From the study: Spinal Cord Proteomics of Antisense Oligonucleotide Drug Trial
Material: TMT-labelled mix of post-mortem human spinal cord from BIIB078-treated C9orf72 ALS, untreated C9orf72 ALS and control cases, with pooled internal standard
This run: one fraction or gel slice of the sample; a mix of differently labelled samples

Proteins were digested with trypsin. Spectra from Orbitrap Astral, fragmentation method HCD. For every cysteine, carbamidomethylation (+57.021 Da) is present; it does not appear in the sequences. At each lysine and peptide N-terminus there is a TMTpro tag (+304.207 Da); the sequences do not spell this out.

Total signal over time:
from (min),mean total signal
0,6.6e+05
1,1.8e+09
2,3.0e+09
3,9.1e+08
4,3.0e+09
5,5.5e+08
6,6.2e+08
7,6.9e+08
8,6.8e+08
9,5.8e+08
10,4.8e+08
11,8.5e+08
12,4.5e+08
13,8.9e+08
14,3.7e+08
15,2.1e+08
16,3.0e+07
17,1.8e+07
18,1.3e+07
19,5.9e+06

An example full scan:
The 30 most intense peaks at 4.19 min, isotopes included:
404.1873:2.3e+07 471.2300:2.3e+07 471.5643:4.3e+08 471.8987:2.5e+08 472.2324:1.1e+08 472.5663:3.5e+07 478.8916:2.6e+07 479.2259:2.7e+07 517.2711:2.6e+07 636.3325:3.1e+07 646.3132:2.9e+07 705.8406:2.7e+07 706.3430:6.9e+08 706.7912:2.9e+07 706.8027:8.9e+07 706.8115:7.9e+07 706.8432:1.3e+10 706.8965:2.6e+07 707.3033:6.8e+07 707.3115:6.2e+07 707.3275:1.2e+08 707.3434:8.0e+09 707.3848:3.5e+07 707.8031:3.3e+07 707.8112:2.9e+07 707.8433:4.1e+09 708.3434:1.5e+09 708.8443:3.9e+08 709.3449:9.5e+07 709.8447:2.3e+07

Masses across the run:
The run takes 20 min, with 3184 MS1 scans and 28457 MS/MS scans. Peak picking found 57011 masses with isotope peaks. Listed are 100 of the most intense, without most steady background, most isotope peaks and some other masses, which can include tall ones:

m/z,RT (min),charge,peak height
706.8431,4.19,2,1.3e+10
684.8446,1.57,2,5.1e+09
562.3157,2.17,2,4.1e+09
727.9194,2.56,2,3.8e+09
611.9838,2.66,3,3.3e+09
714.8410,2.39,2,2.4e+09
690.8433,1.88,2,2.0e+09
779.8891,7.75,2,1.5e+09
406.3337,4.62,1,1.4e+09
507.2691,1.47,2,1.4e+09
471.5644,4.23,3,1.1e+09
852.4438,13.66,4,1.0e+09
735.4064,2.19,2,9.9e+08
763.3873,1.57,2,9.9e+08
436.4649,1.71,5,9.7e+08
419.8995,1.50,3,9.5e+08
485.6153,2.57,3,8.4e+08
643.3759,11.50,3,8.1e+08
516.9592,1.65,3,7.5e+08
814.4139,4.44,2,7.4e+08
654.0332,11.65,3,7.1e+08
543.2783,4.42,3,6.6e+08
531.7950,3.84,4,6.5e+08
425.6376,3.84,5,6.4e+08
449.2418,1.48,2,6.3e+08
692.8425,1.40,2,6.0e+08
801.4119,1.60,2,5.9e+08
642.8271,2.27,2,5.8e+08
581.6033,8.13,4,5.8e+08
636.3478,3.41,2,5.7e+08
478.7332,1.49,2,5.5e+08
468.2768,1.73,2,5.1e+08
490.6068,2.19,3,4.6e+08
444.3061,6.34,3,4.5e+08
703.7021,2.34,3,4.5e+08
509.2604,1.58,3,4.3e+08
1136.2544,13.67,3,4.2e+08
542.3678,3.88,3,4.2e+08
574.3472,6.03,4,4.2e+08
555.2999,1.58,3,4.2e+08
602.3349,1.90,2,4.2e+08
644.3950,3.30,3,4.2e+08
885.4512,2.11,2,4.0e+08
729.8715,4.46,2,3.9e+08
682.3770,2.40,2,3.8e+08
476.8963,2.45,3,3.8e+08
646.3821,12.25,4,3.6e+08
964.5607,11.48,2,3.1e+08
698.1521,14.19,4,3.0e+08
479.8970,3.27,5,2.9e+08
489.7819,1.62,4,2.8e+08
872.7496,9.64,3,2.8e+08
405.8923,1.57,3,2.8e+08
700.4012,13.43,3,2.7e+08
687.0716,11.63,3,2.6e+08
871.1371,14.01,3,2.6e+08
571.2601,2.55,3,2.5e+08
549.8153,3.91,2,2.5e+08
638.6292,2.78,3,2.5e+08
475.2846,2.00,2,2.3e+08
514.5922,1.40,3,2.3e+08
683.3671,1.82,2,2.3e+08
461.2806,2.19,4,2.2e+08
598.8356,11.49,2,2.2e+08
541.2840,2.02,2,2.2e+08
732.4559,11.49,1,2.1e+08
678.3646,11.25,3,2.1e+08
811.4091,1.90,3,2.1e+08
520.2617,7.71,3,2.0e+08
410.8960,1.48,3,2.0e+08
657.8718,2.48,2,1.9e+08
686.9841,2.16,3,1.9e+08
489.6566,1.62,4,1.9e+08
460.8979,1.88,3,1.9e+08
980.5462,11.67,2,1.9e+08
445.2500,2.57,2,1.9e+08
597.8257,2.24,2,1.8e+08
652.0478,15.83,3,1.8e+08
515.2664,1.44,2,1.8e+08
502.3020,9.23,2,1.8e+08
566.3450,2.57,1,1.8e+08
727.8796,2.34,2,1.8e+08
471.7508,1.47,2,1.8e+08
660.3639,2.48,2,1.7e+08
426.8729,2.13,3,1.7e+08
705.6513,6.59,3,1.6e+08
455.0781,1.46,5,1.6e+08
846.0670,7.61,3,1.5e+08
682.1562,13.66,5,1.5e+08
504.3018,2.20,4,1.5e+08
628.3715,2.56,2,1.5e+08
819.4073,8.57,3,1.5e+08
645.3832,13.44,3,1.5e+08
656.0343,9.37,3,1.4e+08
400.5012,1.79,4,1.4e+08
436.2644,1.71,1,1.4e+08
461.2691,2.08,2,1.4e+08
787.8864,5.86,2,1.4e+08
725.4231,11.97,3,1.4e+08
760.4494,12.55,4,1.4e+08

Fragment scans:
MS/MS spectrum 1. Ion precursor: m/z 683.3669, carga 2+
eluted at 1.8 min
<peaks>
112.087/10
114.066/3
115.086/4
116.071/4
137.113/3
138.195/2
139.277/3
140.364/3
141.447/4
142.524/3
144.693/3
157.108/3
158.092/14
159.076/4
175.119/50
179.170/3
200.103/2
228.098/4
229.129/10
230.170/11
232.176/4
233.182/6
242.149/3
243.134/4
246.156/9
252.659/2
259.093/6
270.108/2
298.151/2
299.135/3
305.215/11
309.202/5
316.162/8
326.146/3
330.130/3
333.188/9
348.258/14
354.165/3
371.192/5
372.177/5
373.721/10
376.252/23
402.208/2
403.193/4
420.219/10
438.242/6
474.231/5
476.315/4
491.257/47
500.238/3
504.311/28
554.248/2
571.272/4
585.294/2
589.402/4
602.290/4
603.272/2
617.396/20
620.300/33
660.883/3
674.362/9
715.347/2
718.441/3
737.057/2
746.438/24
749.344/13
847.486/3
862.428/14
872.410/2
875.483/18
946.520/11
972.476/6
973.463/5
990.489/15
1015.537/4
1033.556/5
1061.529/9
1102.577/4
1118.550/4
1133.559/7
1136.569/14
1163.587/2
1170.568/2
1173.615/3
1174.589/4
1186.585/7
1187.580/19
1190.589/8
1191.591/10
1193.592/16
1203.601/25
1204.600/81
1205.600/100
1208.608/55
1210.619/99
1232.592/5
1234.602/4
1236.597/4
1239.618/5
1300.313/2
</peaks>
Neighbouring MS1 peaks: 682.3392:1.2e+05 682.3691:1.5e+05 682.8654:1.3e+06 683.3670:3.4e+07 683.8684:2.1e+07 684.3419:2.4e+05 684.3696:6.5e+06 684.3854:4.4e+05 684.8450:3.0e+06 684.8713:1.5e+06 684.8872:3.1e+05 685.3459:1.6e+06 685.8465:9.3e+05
Peptide candidates:
  AQLEEASSAR | secure
Fragment assignments:
- 175.119: y1 +R
- 246.156: y2 +A
- 333.188: y3 +S
- 420.219: y4 +S
- 491.257: y5 +A
- 620.300: y6 +E
- 749.344: y7 +E
- 862.428: y8 +L
- 990.489: y9 +Q
- 376.252: b1 +A
- 504.311: b2 +Q
- 617.396: b3 +L
- 746.438: b4 +E
- 875.483: b5 +E
- 946.520: b6 +A
- 1033.556: b7 +S
- 157.108: y1-H2O
- 158.092: y1-NH3
- 229.129: y2-NH3
- 316.162: y3-NH3
- 402.208: y4-H2O
- 403.193: y4-NH3
- 474.231: y5-NH3
- 602.290: y6-H2O
- 603.272: y6-NH3
- 972.476: y9-H2O
- 973.463: y9-NH3
- 1015.537: b7-H2O
- 1102.577: b8-H2O
- 1173.615: b9-H2O
- 1174.589: b9-NH3
- 348.258: a1
- 476.315: a2
- 589.402: a3
- 718.441: a4
- 847.486: a5
- 674.362: parent-H2O^2
- 330.130: int. EEA
- 354.165: int. LEE-H2O
- 371.192: int. QLE
- 372.177: int. LEE
- 500.238: int. QLEE
- 112.087: R-NH3 immonium
- 305.215: tag ion

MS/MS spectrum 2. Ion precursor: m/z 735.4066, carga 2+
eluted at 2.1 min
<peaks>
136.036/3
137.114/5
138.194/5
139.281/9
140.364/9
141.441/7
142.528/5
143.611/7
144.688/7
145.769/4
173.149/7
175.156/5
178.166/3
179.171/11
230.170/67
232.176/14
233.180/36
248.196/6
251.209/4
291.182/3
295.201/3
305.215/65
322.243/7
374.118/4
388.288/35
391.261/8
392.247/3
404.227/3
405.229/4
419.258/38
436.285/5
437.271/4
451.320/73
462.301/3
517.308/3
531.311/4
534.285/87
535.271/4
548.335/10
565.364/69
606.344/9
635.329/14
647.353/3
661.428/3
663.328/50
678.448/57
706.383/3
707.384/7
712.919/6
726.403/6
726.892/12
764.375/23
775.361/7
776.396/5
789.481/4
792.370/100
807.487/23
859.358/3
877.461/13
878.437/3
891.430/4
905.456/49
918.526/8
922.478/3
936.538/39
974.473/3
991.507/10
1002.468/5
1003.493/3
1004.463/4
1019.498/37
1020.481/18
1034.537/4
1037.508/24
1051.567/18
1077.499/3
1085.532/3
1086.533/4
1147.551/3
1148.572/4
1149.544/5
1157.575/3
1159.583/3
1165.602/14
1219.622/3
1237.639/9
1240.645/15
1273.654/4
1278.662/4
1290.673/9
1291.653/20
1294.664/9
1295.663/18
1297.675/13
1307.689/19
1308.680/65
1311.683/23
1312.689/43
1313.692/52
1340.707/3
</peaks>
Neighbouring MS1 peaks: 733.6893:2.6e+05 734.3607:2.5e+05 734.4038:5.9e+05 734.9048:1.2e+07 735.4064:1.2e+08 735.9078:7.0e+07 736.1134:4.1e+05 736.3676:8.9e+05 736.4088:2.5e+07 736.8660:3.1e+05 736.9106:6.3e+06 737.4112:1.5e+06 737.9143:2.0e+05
Peptide candidates:
  NDEELNK | secure
Fragment assignments:
- 451.320: y1 +K
- 565.364: y2 +N
- 678.448: y3 +L
- 807.487: y4 +E
- 936.538: y5 +E
- 1051.567: y6 +D
- 419.258: b1 +N
- 534.285: b2 +D
- 663.328: b3 +E
- 792.370: b4 +E
- 905.456: b5 +L
- 1019.498: b6 +N
- 548.335: y2-NH3
- 661.428: y3-NH3
- 789.481: y4-H2O
- 918.526: y5-H2O
- 1034.537: y6-NH3
- 1002.468: b6-NH3
- 391.261: a1
- 635.329: a3
- 764.375: a4
- 877.461: a5
- 991.507: a6
- 726.403: parent-H2O^2
- 726.892: parent-NH3^2
- 374.118: int. DEE
- 305.215: tag ion

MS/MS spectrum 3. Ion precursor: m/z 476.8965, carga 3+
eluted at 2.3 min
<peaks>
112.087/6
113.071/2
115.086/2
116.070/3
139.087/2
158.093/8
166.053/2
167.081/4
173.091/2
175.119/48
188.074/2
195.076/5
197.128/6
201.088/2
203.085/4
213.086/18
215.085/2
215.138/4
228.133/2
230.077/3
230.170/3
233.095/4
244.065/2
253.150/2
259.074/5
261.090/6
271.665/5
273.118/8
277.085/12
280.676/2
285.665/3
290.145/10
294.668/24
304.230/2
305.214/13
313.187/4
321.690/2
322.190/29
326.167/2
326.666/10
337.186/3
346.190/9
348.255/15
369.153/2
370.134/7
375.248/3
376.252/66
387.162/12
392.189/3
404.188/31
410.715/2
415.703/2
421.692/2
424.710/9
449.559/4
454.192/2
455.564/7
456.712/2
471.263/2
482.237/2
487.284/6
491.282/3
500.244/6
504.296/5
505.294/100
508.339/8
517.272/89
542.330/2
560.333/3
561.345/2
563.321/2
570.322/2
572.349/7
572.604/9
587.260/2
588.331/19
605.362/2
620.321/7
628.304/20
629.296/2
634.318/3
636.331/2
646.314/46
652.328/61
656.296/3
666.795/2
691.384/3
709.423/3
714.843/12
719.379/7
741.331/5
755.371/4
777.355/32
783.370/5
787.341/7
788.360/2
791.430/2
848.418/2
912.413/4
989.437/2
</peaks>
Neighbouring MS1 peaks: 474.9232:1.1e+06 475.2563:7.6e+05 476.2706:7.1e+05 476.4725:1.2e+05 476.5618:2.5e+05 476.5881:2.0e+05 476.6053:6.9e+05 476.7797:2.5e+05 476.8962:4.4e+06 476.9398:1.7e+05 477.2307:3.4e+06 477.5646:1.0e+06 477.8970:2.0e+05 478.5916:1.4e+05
Peptide candidates:
  AEM[+15.9949]MELNDR | secure
Fragment assignments:
- 175.119: y1 +R
- 290.145: y2 +D
- 404.188: y3 +N
- 517.272: y4 +L
- 646.314: y5 +E
- 777.355: y6 +M
- 376.252: b1 +A
- 505.294: b2 +E
- 652.328: b3 +M[+15.9949]
- 783.370: b4 +M
- 912.413: b5 +E
- 158.093: y1-NH3
- 273.118: y2-NH3
- 387.162: y3-NH3
- 500.244: y4-NH3
- 628.304: y5-H2O
- 989.437: y8-CH4SO
- 487.284: b2-H2O
- 588.331: b3-CH4SO
- 634.318: b3-H2O
- 848.418: b5-CH4SO
- 348.255: a1
- 755.371: a4
- 455.564: parent-CH4SO^3
- 714.843: parent^2
- 228.133: int. LN
- 230.077: int. ND
- 233.095: int. ME-CO
- 259.074: int. EM[+15.9949]-H2O
- 261.090: int. ME
- 277.085: int. EM[+15.9949]
- 112.087: R-NH3 immonium
- 305.214: tag ion

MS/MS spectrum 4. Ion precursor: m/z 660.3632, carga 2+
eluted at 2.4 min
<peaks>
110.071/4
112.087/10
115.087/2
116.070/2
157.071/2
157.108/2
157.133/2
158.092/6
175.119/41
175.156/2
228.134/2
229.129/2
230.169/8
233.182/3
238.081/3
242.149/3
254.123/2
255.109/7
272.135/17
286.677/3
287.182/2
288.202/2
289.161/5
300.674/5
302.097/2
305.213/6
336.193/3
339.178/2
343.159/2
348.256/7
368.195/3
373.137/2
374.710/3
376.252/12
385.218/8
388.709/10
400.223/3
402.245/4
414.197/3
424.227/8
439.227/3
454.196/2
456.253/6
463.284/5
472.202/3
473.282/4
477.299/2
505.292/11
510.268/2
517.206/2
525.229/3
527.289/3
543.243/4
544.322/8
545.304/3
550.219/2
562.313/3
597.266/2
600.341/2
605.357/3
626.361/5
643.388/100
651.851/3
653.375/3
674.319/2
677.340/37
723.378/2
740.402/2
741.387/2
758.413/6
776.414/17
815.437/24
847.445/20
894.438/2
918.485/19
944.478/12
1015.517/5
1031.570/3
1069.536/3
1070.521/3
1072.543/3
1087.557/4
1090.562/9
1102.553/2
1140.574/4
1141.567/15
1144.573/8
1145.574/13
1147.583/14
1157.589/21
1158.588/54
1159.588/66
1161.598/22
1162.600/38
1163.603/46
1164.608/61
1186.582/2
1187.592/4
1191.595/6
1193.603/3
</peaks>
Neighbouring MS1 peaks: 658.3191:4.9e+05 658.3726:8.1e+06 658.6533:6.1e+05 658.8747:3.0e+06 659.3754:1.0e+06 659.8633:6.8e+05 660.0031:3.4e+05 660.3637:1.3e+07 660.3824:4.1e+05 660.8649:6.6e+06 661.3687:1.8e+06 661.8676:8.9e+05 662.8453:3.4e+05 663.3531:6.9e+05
Peptide candidates:
  AEGDVAALNR | secure
Fragment assignments:
- 175.119: y1 +R
- 289.161: y2 +N
- 402.245: y3 +L
- 473.282: y4 +A
- 544.322: y5 +A
- 643.388: y6 +V
- 758.413: y7 +D
- 815.437: y8 +G
- 944.478: y9 +E
- 376.252: b1 +A
- 505.292: b2 +E
- 562.313: b3 +G
- 677.340: b4 +D
- 776.414: b5 +V
- 847.445: b6 +A
- 918.485: b7 +A
- 1031.570: b8 +L
- 157.108: y1-H2O
- 158.092: y1-NH3
- 272.135: y2-NH3
- 385.218: y3-NH3
- 456.253: y4-NH3
- 527.289: y5-NH3
- 626.361: y6-NH3
- 740.402: y7-H2O
- 741.387: y7-NH3
- 348.256: a1
- 477.299: a2
- 651.851: parent-NH3^2
- 228.134: int. LN
- 242.149: int. VAA
- 302.097: int. EGD
- 343.159: int. GDVA
- 112.087: R-NH3 immonium
- 305.213: tag ion

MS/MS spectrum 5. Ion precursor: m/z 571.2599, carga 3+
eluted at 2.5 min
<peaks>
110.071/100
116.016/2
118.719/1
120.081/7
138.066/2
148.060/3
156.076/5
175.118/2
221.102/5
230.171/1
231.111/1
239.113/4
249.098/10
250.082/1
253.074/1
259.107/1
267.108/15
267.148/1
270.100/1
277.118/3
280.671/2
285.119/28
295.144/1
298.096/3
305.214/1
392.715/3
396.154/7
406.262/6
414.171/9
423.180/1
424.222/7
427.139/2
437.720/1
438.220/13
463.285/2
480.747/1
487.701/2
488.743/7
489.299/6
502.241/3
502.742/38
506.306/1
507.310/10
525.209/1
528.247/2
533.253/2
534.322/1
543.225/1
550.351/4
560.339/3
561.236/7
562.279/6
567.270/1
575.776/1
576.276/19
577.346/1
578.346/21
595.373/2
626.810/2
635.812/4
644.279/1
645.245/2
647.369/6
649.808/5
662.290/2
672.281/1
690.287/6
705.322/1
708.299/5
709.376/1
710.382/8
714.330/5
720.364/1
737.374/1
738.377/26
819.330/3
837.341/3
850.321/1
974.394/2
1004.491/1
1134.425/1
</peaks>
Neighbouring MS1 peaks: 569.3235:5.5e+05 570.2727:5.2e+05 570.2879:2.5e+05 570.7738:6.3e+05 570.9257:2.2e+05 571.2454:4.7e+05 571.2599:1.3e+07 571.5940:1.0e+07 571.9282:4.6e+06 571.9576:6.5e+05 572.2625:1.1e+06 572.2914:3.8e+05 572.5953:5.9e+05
Peptide candidates:
  TTACHEFFEHE | secure
Fragment assignments:
- 148.060: y1 +E
- 285.119: y2 +H
- 561.236: y4 +FE
- 708.299: y5 +F
- 837.341: y6 +E
- 974.394: y7 +H
- 487.701: y7^2
- 1134.425: y8 +C
- 406.262: b1 +T
- 507.310: b2 +T
- 578.346: b3 +A
- 738.377: b4 +C
- 438.220: b5^2 +H
- 502.742: b6^2 +E
- 576.276: b7^2 +F
- 649.808: b8^2 +F
- 714.330: b9^2 +E
- 267.108: y2-H2O
- 396.154: y3-H2O
- 543.225: y4-H2O
- 690.287: y5-H2O
- 819.330: y6-H2O
- 489.299: b2-H2O
- 560.339: b3-H2O
- 720.364: b4-H2O
- 567.270: b7-H2O^2
- 705.322: b9-H2O^2
- 550.351: a3
- 710.382: a4
- 259.107: int. EF-H2O
- 267.148: int. FF-CO
- 270.100: int. CH-CO
- 277.118: int. EF
- 295.144: int. FF
- 298.096: int. CH
- 427.139: int. CHE
- 110.071: H immonium
- 120.081: F immonium
- 305.214: tag ion

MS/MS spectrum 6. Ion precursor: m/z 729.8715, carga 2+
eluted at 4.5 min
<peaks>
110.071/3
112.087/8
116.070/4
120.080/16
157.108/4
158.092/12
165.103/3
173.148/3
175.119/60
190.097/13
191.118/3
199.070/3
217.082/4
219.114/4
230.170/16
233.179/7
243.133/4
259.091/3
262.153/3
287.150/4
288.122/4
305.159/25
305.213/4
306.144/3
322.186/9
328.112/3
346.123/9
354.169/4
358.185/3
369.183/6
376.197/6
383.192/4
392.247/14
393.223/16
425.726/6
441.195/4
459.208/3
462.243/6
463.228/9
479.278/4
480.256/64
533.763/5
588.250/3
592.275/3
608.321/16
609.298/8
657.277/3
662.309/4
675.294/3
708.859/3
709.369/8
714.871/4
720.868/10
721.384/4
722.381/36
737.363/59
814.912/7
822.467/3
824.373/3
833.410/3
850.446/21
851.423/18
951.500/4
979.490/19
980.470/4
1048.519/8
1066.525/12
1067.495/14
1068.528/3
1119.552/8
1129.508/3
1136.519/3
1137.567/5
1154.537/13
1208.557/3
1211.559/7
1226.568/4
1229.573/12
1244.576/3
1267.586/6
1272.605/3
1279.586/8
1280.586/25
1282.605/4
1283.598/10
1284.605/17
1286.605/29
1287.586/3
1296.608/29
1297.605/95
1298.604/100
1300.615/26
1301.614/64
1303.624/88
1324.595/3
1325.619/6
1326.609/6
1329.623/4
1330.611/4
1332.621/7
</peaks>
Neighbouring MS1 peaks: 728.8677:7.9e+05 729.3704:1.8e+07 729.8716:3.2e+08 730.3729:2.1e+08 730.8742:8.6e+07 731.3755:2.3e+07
Peptide candidates:
  SSEEIESAFR | secure
Fragment assignments:
- 175.119: y1 +R
- 322.186: y2 +F
- 393.223: y3 +A
- 480.256: y4 +S
- 609.298: y5 +E
- 722.381: y6 +I
- 851.423: y7 +E
- 980.470: y8 +E
- 1067.495: y9 +S
- 392.247: b1 +S
- 479.278: b2 +S
- 608.321: b3 +E
- 737.363: b4 +E
- 850.446: b5 +I
- 979.490: b6 +E
- 1066.525: b7 +S
- 1137.567: b8 +A
- 157.108: y1-H2O
- 158.092: y1-NH3
- 305.159: y2-NH3
- 376.197: y3-NH3
- 462.243: y4-H2O
- 463.228: y4-NH3
- 592.275: y5-NH3
- 833.410: y7-H2O
- 1048.519: b7-H2O
- 1119.552: b8-H2O
- 709.369: a4
- 951.500: a6
- 720.868: parent-H2O^2
- 306.144: int. SAF
- 328.112: int. SEE-H2O
- 346.123: int. SEE
- 459.208: int. SEEI
- 112.087: R-NH3 immonium
- 120.080: F immonium
- 305.213: tag ion

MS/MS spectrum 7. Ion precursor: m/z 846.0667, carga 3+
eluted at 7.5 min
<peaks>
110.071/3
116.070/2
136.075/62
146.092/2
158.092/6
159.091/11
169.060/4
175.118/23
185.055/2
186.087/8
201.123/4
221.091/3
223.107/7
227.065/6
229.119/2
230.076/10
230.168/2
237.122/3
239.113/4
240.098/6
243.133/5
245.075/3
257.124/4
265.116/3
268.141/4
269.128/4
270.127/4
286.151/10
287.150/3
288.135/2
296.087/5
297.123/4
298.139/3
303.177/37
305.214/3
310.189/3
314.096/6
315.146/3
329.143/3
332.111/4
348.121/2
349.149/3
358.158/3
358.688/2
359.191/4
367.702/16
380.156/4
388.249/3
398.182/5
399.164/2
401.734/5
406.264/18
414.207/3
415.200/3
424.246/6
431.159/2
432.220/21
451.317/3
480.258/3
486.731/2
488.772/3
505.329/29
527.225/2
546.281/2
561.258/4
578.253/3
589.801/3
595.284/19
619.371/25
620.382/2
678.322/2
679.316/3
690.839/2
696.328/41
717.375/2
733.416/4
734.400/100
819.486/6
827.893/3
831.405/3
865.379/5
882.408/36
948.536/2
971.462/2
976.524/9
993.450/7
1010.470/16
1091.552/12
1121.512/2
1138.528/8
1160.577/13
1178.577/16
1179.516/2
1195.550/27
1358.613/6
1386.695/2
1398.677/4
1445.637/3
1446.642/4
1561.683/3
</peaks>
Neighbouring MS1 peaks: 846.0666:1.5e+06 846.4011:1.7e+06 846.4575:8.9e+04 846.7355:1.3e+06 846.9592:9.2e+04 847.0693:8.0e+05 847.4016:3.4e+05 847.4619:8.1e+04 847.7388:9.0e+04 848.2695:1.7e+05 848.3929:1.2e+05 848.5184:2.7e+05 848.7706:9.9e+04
Peptide candidates:
  TVNDLEDSYGQQWTYEQR | secure
Fragment assignments:
- 175.118: y1 +R
- 303.177: y2 +Q
- 432.220: y3 +E
- 595.284: y4 +Y
- 696.328: y5 +T
- 882.408: y6 +W
- 1010.470: y7 +Q
- 1138.528: y8 +Q
- 1195.550: y9 +G
- 1358.613: y10 +Y
- 1445.637: y11 +S
- 406.264: b1 +T
- 505.329: b2 +V
- 619.371: b3 +N
- 734.400: b4 +D
- 976.524: b6 +LE
- 1091.552: b7 +D
- 1178.577: b8 +S
- 1398.677: b10 +YG
- 158.092: y1-NH3
- 286.151: y2-NH3
- 414.207: y3-H2O
- 578.253: y4-NH3
- 678.322: y5-H2O
- 865.379: y6-NH3
- 993.450: y7-NH3
- 1121.512: y8-NH3
- 561.258: y8-NH3^2
- 717.375: b4-NH3
- 1160.577: b8-H2O
- 948.536: a6
- 186.087: int. GQ
- 201.123: int. DL-CO
- 221.091: int. YG
- 227.065: int. ED-H2O
- 229.119: int. DL
- 230.076: int. ND
- 237.122: int. TY-CO
- 243.133: int. LE
- 245.075: int. ED
- 257.124: int. QQ
- 265.116: int. TY
- 287.150: int. QW-CO
- 288.135: int. WT
- 314.096: int. EDS-H2O
- 315.146: int. QW
- 329.143: int. VND
- 332.111: int. EDS
- 349.149: int. YGQ
- 358.158: int. DLE
- 136.075: Y immonium
- 159.091: W immonium
- 305.214: tag ion
- 1446.642: y11 M+1

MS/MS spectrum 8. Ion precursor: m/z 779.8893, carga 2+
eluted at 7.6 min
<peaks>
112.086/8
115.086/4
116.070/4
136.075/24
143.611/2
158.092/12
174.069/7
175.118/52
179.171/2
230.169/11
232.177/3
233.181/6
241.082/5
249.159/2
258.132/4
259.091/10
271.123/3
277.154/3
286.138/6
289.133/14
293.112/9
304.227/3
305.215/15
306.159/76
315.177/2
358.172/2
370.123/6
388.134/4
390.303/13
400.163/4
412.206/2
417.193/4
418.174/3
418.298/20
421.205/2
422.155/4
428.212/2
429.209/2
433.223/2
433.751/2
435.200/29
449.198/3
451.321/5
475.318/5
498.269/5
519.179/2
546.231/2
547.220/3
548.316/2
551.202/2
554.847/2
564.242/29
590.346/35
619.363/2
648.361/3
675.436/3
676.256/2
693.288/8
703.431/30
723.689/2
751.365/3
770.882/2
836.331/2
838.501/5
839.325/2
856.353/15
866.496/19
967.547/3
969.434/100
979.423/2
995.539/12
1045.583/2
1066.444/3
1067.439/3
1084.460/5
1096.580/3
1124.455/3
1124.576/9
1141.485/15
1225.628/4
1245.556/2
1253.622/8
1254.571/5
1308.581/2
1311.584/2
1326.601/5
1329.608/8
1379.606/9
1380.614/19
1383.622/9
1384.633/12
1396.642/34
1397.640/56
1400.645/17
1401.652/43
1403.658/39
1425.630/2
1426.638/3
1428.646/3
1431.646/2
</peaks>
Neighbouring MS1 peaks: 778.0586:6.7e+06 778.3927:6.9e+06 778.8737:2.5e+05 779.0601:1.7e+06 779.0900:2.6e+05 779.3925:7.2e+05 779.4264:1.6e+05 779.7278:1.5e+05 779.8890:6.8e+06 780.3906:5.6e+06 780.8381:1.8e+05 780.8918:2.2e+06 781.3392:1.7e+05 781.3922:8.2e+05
Peptide candidates:
  LGDLYEEEMR | secure
Fragment assignments:
- 175.118: y1 +R
- 306.159: y2 +M
- 435.200: y3 +E
- 564.242: y4 +E
- 693.288: y5 +E
- 856.353: y6 +Y
- 969.434: y7 +L
- 1084.460: y8 +D
- 1141.485: y9 +G
- 418.298: b1 +L
- 475.318: b2 +G
- 590.346: b3 +D
- 703.431: b4 +L
- 866.496: b5 +Y
- 995.539: b6 +E
- 1124.576: b7 +E
- 1253.622: b8 +E
- 158.092: y1-NH3
- 289.133: y2-NH3
- 417.193: y3-H2O
- 418.174: y3-NH3
- 546.231: y4-H2O
- 547.220: y4-NH3
- 676.256: y5-NH3
- 839.325: y6-NH3
- 1066.444: y8-H2O
- 1067.439: y8-NH3
- 1124.455: y9-NH3
- 390.303: a1
- 675.436: a4
- 838.501: a5
- 967.547: a6
- 1096.580: a7
- 1225.628: a8
- 770.882: parent-H2O^2
- 241.082: int. EE-H2O
- 249.159: int. LY-CO
- 259.091: int. EE
- 277.154: int. LY
- 286.138: int. GDL
- 293.112: int. YE
- 370.123: int. EEE-H2O
- 388.134: int. EEE
- 422.155: int. YEE
- 519.179: int. EEEM
- 551.202: int. YEEE
- 112.086: R-NH3 immonium
- 136.075: Y immonium
- 305.215: tag ion

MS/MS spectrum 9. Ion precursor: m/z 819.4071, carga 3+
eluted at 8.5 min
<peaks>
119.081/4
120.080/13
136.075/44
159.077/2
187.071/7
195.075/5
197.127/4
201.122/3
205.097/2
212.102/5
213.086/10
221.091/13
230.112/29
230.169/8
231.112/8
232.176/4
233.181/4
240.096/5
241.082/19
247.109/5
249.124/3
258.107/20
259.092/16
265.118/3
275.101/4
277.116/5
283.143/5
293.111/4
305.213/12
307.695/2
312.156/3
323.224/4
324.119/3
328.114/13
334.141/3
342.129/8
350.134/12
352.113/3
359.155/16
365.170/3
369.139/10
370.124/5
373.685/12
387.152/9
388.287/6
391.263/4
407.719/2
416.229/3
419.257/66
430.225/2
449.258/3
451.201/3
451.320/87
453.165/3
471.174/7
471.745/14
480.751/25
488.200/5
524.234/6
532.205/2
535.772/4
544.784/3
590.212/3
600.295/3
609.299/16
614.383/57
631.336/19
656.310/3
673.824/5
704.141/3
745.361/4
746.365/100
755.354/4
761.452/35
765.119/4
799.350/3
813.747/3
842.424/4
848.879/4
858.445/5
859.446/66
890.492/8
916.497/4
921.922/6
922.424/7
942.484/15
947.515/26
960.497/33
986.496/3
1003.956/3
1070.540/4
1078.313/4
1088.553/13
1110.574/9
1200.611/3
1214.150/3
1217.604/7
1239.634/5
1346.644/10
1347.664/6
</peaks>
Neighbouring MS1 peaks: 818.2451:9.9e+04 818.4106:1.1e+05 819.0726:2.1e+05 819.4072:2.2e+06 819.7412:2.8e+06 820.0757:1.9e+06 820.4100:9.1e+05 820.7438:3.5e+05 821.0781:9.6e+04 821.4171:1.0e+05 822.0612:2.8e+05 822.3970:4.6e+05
Peptide candidates:
  NPDDITQEEYGEFYK | secure
Fragment assignments:
- 451.320: y1 +K
- 614.383: y2 +Y
- 307.695: y2^2
- 761.452: y3 +F
- 890.492: y4 +E
- 947.515: y5 +G
- 1110.574: y6 +Y
- 609.299: y12^3
- 419.257: b1 +N
- 631.336: b3 +PD
- 746.365: b4 +D
- 859.446: b5 +I
- 960.497: b6 +T
- 1088.553: b7 +Q
- 1217.604: b8 +E
- 1346.644: b9 +E
- 842.424: b5-NH3
- 942.484: b6-H2O
- 1070.540: b7-H2O
- 391.263: a1
- 159.077: int. GE-CO
- 187.071: int. GE
- 212.102: int. TQ-H2O
- 213.086: int. PD
- 221.091: int. YG
- 230.112: int. TQ
- 240.096: int. QE-H2O
- 241.082: int. EE-H2O
- 249.124: int. EF-CO
- 258.107: int. QE
- 259.092: int. EE
- 265.118: int. EY-CO
- 275.101: int. EY-H2O
- 277.116: int. EF
- 293.111: int. EY
- 328.114: int. PDD
- 334.141: int. GEF
- 350.134: int. EYG
- 359.155: int. TQE
- 369.139: int. QEE-H2O
- 387.152: int. QEE
- 488.200: int. TQEE
- 120.080: F immonium
- 136.075: Y immonium
- 305.213: tag ion

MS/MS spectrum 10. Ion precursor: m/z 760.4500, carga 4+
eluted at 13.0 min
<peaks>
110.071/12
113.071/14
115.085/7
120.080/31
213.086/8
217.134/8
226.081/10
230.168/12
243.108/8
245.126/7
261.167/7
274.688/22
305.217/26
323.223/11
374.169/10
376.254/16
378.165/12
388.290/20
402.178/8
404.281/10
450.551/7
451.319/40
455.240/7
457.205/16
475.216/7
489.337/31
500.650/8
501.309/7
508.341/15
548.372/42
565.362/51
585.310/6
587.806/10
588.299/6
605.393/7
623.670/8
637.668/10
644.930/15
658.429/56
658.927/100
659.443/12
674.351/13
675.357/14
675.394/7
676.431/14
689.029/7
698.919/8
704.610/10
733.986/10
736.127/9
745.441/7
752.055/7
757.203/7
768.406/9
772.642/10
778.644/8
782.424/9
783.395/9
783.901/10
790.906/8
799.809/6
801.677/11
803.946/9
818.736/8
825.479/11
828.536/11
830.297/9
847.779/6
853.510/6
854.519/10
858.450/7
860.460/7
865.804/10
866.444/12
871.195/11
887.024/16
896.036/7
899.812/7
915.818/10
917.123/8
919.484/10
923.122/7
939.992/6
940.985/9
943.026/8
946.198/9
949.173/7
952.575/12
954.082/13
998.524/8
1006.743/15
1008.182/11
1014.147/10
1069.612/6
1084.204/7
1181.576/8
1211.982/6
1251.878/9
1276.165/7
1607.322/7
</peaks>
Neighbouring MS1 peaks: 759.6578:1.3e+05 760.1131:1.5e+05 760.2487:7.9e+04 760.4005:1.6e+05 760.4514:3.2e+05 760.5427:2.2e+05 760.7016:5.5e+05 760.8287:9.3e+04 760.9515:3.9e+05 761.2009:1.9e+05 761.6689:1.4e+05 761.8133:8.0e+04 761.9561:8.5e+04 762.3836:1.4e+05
Peptide candidates:
  ALPGQLKPFETLLSQNQGGK | probable
Fragment assignments:
- 451.319: y1 +K
- 508.341: y2 +G
- 565.362: y3 +G
- 675.394: y10^2
- 376.254: b1 +A
- 489.337: b2 +L
- 658.927: b7^2
- 896.036: b11^2
- 952.575: b12^2 +L
- 1069.612: y14-NH3^2
- 887.024: b11-H2O^2
- 243.108: int. QGG
- 374.169: int. PFE
- 378.165: int. FET
- 475.216: int. PFET
- 588.299: int. PFETL
- 120.080: F immonium

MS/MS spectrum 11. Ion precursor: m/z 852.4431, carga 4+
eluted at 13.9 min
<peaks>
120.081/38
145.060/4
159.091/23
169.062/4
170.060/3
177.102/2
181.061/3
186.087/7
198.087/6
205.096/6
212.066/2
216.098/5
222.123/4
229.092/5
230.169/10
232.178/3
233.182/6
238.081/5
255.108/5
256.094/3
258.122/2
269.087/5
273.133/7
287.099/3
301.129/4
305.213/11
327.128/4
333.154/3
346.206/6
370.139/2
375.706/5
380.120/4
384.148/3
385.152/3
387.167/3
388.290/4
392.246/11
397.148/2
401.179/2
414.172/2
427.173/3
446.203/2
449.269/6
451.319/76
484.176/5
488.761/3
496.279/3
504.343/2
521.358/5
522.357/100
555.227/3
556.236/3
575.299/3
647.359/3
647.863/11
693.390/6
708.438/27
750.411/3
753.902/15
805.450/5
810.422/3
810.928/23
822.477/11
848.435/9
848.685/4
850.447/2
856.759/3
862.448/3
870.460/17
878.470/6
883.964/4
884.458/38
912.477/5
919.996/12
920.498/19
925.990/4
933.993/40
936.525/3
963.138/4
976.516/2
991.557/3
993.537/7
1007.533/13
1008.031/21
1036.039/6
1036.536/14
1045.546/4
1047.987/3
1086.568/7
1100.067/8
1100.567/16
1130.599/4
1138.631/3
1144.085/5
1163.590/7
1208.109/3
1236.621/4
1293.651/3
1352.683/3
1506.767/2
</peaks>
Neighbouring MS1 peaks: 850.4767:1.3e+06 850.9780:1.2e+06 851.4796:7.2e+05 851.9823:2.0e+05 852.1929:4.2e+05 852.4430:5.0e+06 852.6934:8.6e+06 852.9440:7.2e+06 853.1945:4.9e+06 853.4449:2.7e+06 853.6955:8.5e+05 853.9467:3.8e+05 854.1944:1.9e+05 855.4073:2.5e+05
Peptide candidates:
  SGPFGQIFRPDNFVFGQSGAGNNWAK | secure
Fragment assignments:
- 451.319: y1 +K
- 522.357: y2 +A
- 708.438: y3 +W
- 822.477: y4 +N
- 936.525: y5 +N
- 993.537: y6 +G
- 392.246: b1 +S
- 449.269: b2 +G
- 693.390: b4 +PF
- 750.411: b5 +G
- 878.470: b6 +Q
- 991.557: b7 +I
- 1138.631: b8 +F
- 647.863: b9^2 +R
- 753.902: b11^2 +PD
- 810.928: b12^2 +N
- 884.458: b13^2 +F
- 933.993: b14^2 +V
- 1007.533: b15^2 +F
- 1036.039: b16^2 +G
- 1100.067: b17^2 +Q
- 504.343: y2-H2O
- 346.206: y3-NH3^2
- 805.450: y4-NH3
- 976.516: y6-NH3
- 488.761: y6-NH3^2
- 1163.590: b19-NH3^2
- 145.060: int. SG
- 177.102: int. FG-CO
- 186.087: int. GQ
- 198.087: int. QS-H2O
- 205.096: int. FG
- 216.098: int. QS
- 229.092: int. NN
- 258.122: int. WA
- 273.133: int. NW-CO
- 301.129: int. NW
- 327.128: int. PDN
- 333.154: int. FGQ
- 120.081: F immonium
- 159.091: W immonium
- 305.213: tag ion
- 1008.031: b15^2 M+1
- 1100.567: b17^2 M+1

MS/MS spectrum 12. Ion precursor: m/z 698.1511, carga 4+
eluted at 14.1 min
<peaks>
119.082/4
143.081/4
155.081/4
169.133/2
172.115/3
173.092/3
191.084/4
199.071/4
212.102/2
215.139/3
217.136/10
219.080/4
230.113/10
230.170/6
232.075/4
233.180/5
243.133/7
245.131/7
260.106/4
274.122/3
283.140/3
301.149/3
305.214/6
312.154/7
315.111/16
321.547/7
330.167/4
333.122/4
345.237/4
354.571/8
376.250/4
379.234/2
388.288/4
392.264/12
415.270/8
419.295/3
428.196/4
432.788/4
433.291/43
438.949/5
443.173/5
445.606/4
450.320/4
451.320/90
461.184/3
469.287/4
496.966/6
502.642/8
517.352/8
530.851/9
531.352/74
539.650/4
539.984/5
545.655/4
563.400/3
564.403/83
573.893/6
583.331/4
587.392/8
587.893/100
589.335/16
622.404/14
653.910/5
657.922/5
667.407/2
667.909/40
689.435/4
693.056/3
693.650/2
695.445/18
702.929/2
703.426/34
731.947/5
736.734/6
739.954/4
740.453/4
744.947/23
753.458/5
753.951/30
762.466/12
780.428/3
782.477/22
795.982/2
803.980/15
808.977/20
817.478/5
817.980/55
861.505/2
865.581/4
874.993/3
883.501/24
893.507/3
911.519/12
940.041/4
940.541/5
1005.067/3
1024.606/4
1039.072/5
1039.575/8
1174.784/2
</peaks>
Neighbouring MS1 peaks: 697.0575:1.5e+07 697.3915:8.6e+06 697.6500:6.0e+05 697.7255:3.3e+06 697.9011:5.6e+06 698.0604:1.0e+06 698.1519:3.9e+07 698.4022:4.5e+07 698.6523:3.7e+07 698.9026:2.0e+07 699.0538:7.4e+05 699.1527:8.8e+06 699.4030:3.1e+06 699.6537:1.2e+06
Peptide candidates:
  AGKPVICATQMLESMIK | secure
Fragment assignments:
- 451.320: y1 +K
- 564.403: y2 +I
- 695.445: y3 +M
- 782.477: y4 +S
- 911.519: y5 +E
- 1024.606: y6 +L
- 376.250: b1 +A
- 865.581: b3 +GK
- 433.291: b3^2
- 531.352: b5^2 +PV
- 1174.784: b6 +I
- 587.893: b6^2
- 667.909: b7^2 +C
- 703.426: b8^2 +A
- 753.951: b9^2 +T
- 817.980: b10^2 +Q
- 883.501: b11^2 +M
- 940.041: b12^2 +L
- 893.507: y5-H2O
- 744.947: b9-H2O^2
- 808.977: b10-H2O^2
- 874.993: b11-NH3^2
- 1039.072: b14-H2O^2
- 1039.575: b14-NH3^2
- 693.650: parent-H2O^4
- 155.081: int. AT-H2O
- 173.092: int. AT
- 191.084: int. SM-CO
- 212.102: int. TQ-H2O
- 215.139: int. LE-CO
- 217.136: int. ML-CO
- 219.080: int. SM
- 230.113: int. TQ
- 232.075: int. CA
- 243.133: int. LE
- 245.131: int. ML
- 260.106: int. QM
- 274.122: int. IC
- 283.140: int. ATQ-H2O
- 301.149: int. ATQ
- 312.154: int. LES-H2O
- 315.111: int. CAT-H2O
- 330.167: int. LES
- 333.122: int. CAT
- 461.184: int. CATQ
- 305.214: tag ion
- 940.541: b12^2 M+1

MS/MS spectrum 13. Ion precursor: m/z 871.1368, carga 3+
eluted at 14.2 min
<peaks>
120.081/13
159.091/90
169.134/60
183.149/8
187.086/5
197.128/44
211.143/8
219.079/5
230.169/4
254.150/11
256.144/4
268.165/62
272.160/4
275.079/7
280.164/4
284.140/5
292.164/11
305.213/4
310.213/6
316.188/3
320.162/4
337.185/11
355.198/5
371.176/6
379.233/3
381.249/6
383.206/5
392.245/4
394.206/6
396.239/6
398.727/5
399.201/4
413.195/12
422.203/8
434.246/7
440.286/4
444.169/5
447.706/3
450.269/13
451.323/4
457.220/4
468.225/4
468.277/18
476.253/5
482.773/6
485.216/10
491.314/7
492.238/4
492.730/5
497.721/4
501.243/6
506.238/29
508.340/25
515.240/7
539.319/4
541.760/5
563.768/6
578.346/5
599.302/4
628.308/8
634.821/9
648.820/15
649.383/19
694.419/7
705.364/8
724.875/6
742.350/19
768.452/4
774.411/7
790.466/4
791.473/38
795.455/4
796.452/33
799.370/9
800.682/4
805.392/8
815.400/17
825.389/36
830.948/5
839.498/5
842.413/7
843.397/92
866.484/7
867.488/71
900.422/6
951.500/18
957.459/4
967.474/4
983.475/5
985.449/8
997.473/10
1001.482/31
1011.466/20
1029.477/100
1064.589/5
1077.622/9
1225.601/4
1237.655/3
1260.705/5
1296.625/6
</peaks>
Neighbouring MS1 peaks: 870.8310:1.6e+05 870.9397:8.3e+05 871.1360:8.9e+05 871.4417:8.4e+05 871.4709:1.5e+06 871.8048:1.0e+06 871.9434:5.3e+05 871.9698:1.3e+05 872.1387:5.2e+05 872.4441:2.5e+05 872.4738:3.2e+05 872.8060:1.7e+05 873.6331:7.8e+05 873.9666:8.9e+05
Peptide candidates:
  SVSAFAPICNPVLCPWGK | secure
Fragment assignments:
- 451.323: y1 +K
- 508.340: y2 +G
- 694.419: y3 +W
- 791.473: y4 +P
- 396.239: y4^2
- 951.500: y5 +C
- 476.253: y5^2
- 1064.589: y6 +L
- 1260.705: y8 +PV
- 392.245: b1 +S
- 491.314: b2 +V
- 578.346: b3 +S
- 649.383: b4 +A
- 796.452: b5 +F
- 867.488: b6 +A
- 1077.622: b8 +PI
- 1237.655: b9 +C
- 768.452: a5
- 839.498: a6
- 310.213: int. PVL
- 371.176: int. PIC
- 444.169: int. CPW
- 485.216: int. PICN
- 120.081: F immonium
- 159.091: W immonium
- 305.213: tag ion

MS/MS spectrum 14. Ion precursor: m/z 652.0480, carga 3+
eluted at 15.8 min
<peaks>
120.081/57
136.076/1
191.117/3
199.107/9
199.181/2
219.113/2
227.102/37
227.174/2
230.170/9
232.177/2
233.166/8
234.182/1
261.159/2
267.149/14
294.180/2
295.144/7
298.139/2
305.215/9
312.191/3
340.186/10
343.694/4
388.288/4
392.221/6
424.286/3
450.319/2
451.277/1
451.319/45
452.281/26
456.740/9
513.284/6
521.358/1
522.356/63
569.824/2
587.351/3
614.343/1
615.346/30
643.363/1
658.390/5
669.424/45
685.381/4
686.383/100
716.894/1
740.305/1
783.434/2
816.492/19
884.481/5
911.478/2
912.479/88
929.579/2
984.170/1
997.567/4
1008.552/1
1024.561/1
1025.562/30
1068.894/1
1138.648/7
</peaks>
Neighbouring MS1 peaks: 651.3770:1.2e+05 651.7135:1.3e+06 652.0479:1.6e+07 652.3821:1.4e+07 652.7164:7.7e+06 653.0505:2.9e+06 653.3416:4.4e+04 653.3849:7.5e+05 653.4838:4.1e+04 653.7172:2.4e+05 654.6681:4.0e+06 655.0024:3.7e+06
Peptide candidates:
  FYAPELLFFAK | secure
Fragment assignments:
- 451.319: y1 +K
- 522.356: y2 +A
- 669.424: y3 +F
- 816.492: y4 +F
- 929.579: y5 +L
- 452.281: b1 +F
- 615.346: b2 +Y
- 686.383: b3 +A
- 783.434: b4 +P
- 912.479: b5 +E
- 1025.562: b6 +L
- 1138.648: b7 +L
- 424.286: a1
- 587.351: a2
- 658.390: a3
- 884.481: a5
- 997.567: a6
- 191.117: int. FA-CO
- 199.107: int. PE-CO
- 199.181: int. LL-CO
- 219.113: int. FA
- 227.102: int. PE
- 227.174: int. LL
- 233.166: int. LF-CO
- 261.159: int. LF
- 267.149: int. FF-CO
- 295.144: int. FF
- 298.139: int. APE
- 340.186: int. PEL
- 120.081: F immonium
- 136.076: Y immonium
- 305.215: tag ion

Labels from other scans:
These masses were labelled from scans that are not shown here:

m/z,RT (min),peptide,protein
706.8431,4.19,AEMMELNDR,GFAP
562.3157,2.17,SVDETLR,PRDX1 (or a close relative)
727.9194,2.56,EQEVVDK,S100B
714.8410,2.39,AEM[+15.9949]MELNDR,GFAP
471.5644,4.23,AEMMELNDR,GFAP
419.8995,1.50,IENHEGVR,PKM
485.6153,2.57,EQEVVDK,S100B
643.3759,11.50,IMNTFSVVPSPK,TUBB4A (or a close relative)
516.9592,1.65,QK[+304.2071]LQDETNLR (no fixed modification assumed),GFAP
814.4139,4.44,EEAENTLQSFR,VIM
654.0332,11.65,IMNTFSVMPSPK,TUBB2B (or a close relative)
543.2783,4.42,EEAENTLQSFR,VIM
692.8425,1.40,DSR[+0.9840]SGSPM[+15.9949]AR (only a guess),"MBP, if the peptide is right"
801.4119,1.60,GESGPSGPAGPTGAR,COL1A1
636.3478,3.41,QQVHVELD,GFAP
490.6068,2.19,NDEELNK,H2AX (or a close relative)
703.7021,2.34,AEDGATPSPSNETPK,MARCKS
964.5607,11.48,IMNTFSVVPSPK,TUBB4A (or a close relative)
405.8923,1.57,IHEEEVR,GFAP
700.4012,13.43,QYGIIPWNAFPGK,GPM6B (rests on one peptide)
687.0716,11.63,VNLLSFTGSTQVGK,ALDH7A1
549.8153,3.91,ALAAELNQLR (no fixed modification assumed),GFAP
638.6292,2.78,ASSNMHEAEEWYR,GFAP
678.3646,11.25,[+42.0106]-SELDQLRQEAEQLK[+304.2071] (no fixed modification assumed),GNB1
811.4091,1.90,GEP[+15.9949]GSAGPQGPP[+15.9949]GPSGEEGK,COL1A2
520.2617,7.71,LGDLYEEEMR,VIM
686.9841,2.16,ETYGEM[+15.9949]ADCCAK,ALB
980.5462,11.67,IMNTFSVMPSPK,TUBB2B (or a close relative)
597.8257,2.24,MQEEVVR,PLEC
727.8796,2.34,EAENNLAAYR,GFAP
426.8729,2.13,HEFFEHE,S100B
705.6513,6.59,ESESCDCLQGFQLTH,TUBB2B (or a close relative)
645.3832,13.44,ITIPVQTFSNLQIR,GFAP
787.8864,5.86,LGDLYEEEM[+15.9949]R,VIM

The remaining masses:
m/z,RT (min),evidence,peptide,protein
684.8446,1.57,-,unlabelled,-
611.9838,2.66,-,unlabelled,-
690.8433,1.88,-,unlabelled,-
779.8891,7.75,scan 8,LGDLYEEEMR,VIM
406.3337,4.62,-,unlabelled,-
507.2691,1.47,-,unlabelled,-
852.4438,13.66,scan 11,SGPFGQIFRPDNFVFGQSGAGNNWAK,TUBB4A (or a close relative)
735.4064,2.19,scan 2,NDEELNK,H2AX (or a close relative)
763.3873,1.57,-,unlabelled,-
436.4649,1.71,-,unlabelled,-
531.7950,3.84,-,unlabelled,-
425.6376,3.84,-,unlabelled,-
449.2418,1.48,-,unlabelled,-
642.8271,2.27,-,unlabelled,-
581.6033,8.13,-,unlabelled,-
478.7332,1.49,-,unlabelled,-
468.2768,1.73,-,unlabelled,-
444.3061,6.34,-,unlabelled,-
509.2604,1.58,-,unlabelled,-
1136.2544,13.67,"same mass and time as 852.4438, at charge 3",SGPFGQIFRPDNFVFGQSGAGNNWAK,TUBB4A (or a close relative)
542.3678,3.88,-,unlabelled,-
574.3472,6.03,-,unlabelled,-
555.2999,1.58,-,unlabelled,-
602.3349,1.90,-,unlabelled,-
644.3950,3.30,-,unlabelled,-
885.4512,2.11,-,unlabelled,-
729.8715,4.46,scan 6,SSEEIESAFR,SPTAN1
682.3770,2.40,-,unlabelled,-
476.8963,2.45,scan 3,AEM[+15.9949]MELNDR,GFAP
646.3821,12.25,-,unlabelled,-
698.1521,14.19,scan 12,AGKPVICATQMLESMIK,PKM
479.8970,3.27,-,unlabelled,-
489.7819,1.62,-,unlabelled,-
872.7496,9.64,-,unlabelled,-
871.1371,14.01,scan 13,SVSAFAPICNPVLCPWGK,ESD
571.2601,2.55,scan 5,TTACHEFFEHE,S100B
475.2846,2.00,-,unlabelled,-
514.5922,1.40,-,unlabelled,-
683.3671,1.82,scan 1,AQLEEASSAR,INA
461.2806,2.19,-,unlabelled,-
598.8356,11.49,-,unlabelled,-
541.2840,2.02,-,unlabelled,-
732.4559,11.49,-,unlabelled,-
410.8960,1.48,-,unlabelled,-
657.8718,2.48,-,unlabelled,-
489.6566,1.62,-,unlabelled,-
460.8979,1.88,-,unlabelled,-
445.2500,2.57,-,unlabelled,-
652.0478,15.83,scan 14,FYAPELLFFAK,ALB
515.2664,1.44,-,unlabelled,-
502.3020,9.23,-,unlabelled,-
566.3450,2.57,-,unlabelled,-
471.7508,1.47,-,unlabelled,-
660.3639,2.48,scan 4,AEGDVAALNR,TPM4
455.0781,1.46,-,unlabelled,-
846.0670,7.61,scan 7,TVNDLEDSYGQQWTYEQR,ATP1A3
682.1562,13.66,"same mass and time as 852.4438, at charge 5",SGPFGQIFRPDNFVFGQSGAGNNWAK,TUBB4A (or a close relative)
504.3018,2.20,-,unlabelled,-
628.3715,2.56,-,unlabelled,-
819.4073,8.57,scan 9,NPDDITQEEYGEFYK,HSP90AB1
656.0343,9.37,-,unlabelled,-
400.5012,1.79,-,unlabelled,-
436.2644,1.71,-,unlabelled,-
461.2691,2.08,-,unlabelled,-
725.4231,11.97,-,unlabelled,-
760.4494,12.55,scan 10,ALPGQLKPFETLLSQNQGGK,GSTP1

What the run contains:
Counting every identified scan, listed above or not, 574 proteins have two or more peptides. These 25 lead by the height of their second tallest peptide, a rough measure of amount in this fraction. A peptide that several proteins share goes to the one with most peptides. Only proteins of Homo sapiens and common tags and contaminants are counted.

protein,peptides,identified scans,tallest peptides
"Tubulin beta-4A chain (TUBB4A, P04350)",12,31,1.0e+09 8.1e+08 3.3e+07
"Glial fibrillary acidic protein (GFAP, P14136)",55,132,1.3e+10 7.5e+08 5.7e+08
"Vimentin (VIM, P08670)",11,27,1.5e+09 7.4e+08 5.3e+07
"Pyruvate kinase PKM (PKM, P14618)",10,22,9.5e+08 3.0e+08 4.0e+06
"Protein S100-B (S100B, P04271)",9,24,3.8e+09 2.5e+08 1.7e+08
"Albumin (ALB, P02768)",28,39,1.9e+08 1.8e+08 2.1e+07
"Tubulin beta-2B chain (TUBB2B, Q9BVA1) (or a close relative)",5,20,7.1e+08 1.6e+08 2.8e+06
"Collagen alpha-1(I) chain (COL1A1, P02452)",7,9,5.9e+08 1.3e+08 3.4e+07
"Heat shock protein HSP 90-alpha (HSP90AA1, P07900)",9,17,3.3e+08 8.1e+07 3.8e+07
"Alpha-internexin (INA, Q16352)",6,9,2.3e+08 6.3e+07 9.4e+06
"Spectrin alpha chain, non-erythrocytic 1 (SPTAN1, Q13813)",24,34,3.9e+08 6.2e+07 2.6e+07
"Alpha-aminoadipic semialdehyde dehydrogenase (ALDH7A1, P49419)",4,9,2.6e+08 5.7e+07 2.1e+06
"Sodium/potassium-transporting ATPase subunit alpha-3 (ATP1A3, P13637)",8,19,1.5e+08 5.5e+07 6.8e+06
"Plectin (PLEC, Q15149)",43,54,1.8e+08 4.3e+07 3.6e+07
"Ribonuclease inhibitor (RNH1, P13489)",3,4,5.3e+07 3.7e+07 9.0e+05
"Neurofilament light polypeptide (NEFL, P07196)",13,15,6.8e+07 3.6e+07 1.1e+07
"Neuroblast differentiation-associated protein AHNAK (AHNAK, Q09666)",13,15,9.0e+07 3.5e+07 1.9e+07
"S-formylglutathione hydrolase (ESD, P10768)",7,16,2.6e+08 3.3e+07 1.1e+06
"Galectin-1 (LGALS1, P09382)",2,4,8.1e+07 3.3e+07
"Myelin proteolipid protein (PLP1, P60201)",12,24,9.3e+07 3.2e+07 1.9e+07
"Heat shock cognate 71 kDa protein (HSPA8, P11142)",8,9,4.7e+07 3.2e+07 2.4e+06
"Hemoglobin subunit beta (HBB, P68871)",20,27,9.5e+07 2.5e+07 9.4e+06
"ATP synthase F(1) complex subunit beta, mitochondrial (ATP5F1B, P06576)",6,11,5.2e+07 2.4e+07 1.5e+06
"Septin-2 (SEPTIN2, Q15019)",9,12,8.7e+07 2.3e+07 8.7e+06
"Tenascin-R (TNR, Q92752)",3,4,6.8e+07 2.3e+07 3.6e+05